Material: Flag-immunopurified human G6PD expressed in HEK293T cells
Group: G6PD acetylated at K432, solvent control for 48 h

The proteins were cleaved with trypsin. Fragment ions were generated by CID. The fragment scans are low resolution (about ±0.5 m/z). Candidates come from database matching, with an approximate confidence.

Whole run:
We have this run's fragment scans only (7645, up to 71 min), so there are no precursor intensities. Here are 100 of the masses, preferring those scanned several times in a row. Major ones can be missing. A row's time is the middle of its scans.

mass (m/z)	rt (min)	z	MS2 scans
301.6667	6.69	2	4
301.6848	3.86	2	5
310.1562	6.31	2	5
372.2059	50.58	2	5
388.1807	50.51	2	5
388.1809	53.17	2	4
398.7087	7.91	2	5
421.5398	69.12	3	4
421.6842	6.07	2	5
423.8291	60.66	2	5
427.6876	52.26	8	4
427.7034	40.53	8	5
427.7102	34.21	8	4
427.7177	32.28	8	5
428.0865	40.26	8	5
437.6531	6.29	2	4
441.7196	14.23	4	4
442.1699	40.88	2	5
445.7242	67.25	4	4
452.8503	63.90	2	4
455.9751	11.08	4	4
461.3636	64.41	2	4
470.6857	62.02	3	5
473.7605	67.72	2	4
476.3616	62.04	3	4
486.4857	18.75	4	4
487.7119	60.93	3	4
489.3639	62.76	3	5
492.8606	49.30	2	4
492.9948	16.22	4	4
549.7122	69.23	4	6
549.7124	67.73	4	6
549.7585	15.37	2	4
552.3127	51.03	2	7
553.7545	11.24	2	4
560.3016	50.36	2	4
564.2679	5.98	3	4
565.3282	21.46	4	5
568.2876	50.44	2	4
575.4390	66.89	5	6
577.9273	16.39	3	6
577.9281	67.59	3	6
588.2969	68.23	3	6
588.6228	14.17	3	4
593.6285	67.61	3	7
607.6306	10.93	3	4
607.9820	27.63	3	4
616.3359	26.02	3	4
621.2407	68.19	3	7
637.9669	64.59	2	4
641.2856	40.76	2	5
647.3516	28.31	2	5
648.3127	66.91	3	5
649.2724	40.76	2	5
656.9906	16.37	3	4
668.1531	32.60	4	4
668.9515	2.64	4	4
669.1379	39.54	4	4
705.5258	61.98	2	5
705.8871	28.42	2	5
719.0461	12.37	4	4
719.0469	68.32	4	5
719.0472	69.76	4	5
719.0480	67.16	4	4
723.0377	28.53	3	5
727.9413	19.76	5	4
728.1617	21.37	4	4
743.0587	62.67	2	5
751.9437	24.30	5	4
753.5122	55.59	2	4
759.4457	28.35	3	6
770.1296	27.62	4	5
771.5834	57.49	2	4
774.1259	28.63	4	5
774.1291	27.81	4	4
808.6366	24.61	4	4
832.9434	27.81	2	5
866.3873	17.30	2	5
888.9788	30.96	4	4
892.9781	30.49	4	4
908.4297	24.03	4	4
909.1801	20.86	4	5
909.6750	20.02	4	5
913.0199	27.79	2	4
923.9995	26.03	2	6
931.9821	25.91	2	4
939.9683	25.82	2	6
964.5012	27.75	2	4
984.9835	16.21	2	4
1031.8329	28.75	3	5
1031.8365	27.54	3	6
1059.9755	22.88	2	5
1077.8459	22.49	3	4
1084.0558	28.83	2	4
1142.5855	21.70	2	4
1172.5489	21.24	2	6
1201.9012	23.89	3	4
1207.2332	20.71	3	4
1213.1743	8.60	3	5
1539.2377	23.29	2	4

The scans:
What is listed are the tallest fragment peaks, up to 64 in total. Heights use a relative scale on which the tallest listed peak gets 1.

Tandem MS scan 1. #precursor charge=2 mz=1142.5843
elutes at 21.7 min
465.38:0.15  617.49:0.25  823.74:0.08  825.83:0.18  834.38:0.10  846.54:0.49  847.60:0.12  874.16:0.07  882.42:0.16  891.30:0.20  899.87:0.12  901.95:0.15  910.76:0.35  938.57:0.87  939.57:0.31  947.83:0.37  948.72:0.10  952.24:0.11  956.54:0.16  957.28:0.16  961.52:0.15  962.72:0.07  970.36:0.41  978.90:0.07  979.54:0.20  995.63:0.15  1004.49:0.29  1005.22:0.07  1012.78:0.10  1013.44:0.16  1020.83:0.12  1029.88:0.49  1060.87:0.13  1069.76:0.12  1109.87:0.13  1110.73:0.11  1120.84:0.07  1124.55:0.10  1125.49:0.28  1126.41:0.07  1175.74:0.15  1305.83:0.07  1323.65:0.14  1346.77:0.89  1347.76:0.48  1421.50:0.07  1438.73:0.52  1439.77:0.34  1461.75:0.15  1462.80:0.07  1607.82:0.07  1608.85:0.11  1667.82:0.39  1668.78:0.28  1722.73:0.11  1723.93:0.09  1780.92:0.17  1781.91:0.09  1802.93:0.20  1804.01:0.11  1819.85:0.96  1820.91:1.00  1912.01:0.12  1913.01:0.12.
Candidate: IITHPNFN[Deamidated]GNTLDNDIMLIK (prob. 0.98)
Peak annotations:
465.38:0.15 [b4]  617.49:0.25 [y5]  823.74:0.08 [none]  825.83:0.18 [none]  834.38:0.10 [none]  846.54:0.49 [y7]  847.60:0.12 [y7 iso1]  874.16:0.07 [none]  882.42:0.16 [none]  891.30:0.20 [none]  899.87:0.12 [none]  901.95:0.15 [none]  910.76:0.35 [y16++]  938.57:0.87 [b8]  939.57:0.31 [b8 iso1]  947.83:0.37 [none]  948.72:0.10 [none]  952.24:0.11 [none]  956.54:0.16 [b17++]  957.28:0.16 [none]  961.52:0.15 [y8]  962.72:0.07 [y8 iso1]  970.36:0.41 [none]  978.90:0.07 [y17++]  979.54:0.20 [none]  995.63:0.15 [b9]  1004.49:0.29 [none]  1005.22:0.07 [none]  1012.78:0.10 [none]  1013.44:0.16 [none]  1020.83:0.12 [none]  1029.88:0.49 [y18++]  1060.87:0.13 [none]  1069.76:0.12 [b19++]  1109.87:0.13 [none]  1110.73:0.11 [none]  1120.84:0.07 [none]  1124.55:0.10 [none]  1125.49:0.28 [none]  1126.41:0.07 [none]  1175.74:0.15 [y10]  1305.83:0.07 [b12-H2O]  1323.65:0.14 [b12]  1346.77:0.89 [y12]  1347.76:0.48 [y12 iso1]  1421.50:0.07 [none]  1438.73:0.52 [b13]  1439.77:0.34 [b13 iso1]  1461.75:0.15 [y13]  1462.80:0.07 [y13 iso1]  1607.82:0.07 [none]  1608.85:0.11 [y14]  1667.82:0.39 [b15]  1668.78:0.28 [b15 iso1]  1722.73:0.11 [none]  1723.93:0.09 [none]  1780.92:0.17 [b16]  1781.91:0.09 [b16 iso1]  1802.93:0.20 [y16-NH3]  1804.01:0.11 [y16-NH3 iso1]  1819.85:0.96 [y16]  1820.91:1.00 [y16 iso1]  1912.01:0.12 [b17]  1913.01:0.12 [b17 iso1].

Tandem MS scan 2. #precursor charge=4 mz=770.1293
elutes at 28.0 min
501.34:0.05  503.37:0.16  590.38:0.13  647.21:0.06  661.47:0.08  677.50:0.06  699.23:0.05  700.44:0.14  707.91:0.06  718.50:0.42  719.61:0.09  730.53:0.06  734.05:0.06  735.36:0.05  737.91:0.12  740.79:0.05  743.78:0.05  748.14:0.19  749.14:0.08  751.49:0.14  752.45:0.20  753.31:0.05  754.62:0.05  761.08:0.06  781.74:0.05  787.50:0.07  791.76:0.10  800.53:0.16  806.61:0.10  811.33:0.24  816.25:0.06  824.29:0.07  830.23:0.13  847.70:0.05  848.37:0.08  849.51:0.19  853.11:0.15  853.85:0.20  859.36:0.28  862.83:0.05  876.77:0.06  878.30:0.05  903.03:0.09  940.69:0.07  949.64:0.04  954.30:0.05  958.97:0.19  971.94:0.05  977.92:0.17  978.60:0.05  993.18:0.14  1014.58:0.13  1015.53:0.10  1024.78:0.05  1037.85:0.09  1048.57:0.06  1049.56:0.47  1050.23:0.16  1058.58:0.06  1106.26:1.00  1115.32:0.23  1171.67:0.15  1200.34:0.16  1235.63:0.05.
Candidate: EELFQGDAFHQSDTHIFIIMGASGDLAK (prob. 0.90)
Peak annotations:
501.34:0.05 [b4-H2O]  503.37:0.16 [y5]  590.38:0.13 [y6]  647.21:0.06 [none]  661.47:0.08 [y7]  677.50:0.06 [none]  699.23:0.05 [none]  700.44:0.14 [none]  707.91:0.06 [none]  718.50:0.42 [y8]  719.61:0.09 [y8 iso1]  730.53:0.06 [none]  734.05:0.06 [none]  735.36:0.05 [none]  737.91:0.12 [none]  740.79:0.05 [none]  743.78:0.05 [none]  748.14:0.19 [none]  749.14:0.08 [none]  751.49:0.14 [none]  752.45:0.20 [none]  753.31:0.05 [none]  754.62:0.05 [none]  761.08:0.06 [none]  781.74:0.05 [none]  787.50:0.07 [none]  791.76:0.10 [none]  800.53:0.16 [none]  806.61:0.10 [b21+++]  811.33:0.24 [y23+++]  816.25:0.06 [none]  824.29:0.07 [none]  830.23:0.13 [b22+++]  847.70:0.05 [none]  848.37:0.08 [none]  849.51:0.19 [y9]  853.11:0.15 [none]  853.85:0.20 [none]  859.36:0.28 [b23+++]  862.83:0.05 [none]  876.77:0.06 [none]  878.30:0.05 [none]  903.03:0.09 [y25+++]  940.69:0.07 [none]  949.64:0.04 [none]  954.30:0.05 [none]  958.97:0.19 [none]  971.94:0.05 [none]  977.92:0.17 [none]  978.60:0.05 [none]  993.18:0.14 [b17-H2O++]  1014.58:0.13 [none]  1015.53:0.10 [none]  1024.78:0.05 [none]  1037.85:0.09 [none]  1048.57:0.06 [none]  1049.56:0.47 [b18-H2O++]  1050.23:0.16 [none]  1058.58:0.06 [none]  1106.26:1.00 [b19-H2O++]  1115.32:0.23 [b19++]  1171.67:0.15 [b20-H2O++]  1200.34:0.16 [b21-H2O++]  1235.63:0.05 [none].

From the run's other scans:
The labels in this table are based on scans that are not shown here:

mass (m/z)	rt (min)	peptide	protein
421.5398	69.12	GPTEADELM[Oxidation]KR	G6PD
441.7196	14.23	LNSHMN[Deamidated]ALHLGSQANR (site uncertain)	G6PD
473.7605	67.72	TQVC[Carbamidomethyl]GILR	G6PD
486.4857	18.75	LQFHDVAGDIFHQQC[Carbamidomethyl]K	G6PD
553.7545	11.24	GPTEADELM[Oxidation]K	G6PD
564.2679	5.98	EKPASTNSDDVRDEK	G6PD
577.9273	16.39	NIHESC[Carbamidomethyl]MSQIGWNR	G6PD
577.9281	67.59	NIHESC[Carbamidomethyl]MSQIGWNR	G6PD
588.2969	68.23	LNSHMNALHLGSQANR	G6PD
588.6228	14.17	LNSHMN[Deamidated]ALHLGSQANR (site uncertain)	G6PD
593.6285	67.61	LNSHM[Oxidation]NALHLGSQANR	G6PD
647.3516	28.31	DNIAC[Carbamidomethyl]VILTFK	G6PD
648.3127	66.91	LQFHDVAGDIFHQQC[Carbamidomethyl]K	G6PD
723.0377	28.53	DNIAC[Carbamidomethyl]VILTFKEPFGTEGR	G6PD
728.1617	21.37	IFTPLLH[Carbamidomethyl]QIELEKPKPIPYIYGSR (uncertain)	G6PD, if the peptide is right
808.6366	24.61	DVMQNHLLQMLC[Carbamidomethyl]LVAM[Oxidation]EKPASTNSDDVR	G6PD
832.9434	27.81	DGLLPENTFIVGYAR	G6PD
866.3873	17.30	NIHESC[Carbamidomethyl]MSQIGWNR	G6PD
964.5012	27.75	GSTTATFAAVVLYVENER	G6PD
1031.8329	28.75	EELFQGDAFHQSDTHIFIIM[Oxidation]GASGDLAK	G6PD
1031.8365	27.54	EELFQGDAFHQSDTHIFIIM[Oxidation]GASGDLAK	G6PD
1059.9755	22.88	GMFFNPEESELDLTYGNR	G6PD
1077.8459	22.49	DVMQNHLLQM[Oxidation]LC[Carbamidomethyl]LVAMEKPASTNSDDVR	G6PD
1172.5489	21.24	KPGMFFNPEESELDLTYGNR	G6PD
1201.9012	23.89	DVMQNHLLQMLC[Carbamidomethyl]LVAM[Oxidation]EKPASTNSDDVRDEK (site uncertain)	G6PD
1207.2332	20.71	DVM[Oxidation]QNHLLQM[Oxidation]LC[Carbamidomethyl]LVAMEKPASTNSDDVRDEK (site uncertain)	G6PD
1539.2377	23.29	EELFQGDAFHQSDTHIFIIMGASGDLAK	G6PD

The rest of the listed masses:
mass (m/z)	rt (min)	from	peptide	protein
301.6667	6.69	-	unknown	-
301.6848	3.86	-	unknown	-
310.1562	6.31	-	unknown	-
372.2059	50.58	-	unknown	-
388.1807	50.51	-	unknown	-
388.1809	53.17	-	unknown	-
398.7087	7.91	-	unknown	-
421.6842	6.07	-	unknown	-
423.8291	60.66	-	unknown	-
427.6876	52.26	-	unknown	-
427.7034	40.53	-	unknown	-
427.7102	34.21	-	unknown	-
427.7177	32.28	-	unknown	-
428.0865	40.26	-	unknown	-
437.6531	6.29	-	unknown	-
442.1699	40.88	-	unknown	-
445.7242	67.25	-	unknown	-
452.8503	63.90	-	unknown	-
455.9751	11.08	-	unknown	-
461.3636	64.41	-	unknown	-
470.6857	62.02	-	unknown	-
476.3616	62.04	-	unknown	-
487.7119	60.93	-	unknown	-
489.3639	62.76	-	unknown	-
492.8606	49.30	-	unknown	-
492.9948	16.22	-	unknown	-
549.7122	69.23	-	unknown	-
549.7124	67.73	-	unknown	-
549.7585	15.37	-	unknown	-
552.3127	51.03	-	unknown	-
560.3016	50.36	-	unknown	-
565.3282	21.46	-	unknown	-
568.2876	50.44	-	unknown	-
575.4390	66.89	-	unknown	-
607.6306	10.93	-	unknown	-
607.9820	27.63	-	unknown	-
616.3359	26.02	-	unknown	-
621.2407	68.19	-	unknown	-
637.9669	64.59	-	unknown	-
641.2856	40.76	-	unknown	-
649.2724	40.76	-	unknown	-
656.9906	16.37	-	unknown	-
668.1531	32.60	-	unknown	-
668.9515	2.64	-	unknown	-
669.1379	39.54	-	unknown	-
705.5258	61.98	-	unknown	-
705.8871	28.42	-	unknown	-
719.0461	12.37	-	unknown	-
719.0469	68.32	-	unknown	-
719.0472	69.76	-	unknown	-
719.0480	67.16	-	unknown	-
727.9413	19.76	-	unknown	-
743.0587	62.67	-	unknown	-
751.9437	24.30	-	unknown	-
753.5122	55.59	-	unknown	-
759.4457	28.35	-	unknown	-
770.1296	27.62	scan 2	EELFQGDAFHQSDTHIFIIMGASGDLAK	G6PD
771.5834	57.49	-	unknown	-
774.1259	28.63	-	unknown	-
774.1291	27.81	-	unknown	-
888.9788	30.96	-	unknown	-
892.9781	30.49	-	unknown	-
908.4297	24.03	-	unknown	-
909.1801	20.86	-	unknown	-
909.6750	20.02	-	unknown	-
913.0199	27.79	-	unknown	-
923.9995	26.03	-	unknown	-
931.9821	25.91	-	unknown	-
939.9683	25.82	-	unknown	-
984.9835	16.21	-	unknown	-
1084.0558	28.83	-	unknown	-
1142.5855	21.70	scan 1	IITHPNFN[Deamidated]GNTLDNDIMLIK	Trypsin (P00761) of Sus scrofa, a contaminant
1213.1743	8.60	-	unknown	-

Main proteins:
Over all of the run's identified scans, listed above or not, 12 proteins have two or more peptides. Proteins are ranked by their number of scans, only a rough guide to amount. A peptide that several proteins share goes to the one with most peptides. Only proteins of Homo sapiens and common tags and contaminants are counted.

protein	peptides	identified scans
Glucose-6-phosphate 1-dehydrogenase (G6PD, P11413)	106	2028
Keratin, type II cytoskeletal 1 (KRT1, P04264), a common contaminant	35	63
Keratin, type I cytoskeletal 9 (KRT9, P35527), a common contaminant	31	59
Keratin, type I cytoskeletal 10 (KRT10, P13645), a common contaminant	23	38
Keratin, type II cytoskeletal 2 epidermal (KRT2, P35908), a common contaminant	17	23
Trypsin (P00761, Sus scrofa), a common contaminant	4	19
60 kDa heat shock protein, mitochondrial (HSPD1, P10809)	5	10
Keratin, type II cytoskeletal 5 (KRT5, P13647), a common contaminant	6	6
Keratin, type I cytoskeletal 14 (KRT14, P02533), a common contaminant	4	5
Dermcidin (DCD, P81605), a common contaminant	4	4
Mitogen-activated protein kinase 15 (MAPK15, Q8TD08)	2	4
Keratin, type II cytoskeletal 6A (KRT6A, P02538) (or a close relative), a common contaminant	2	2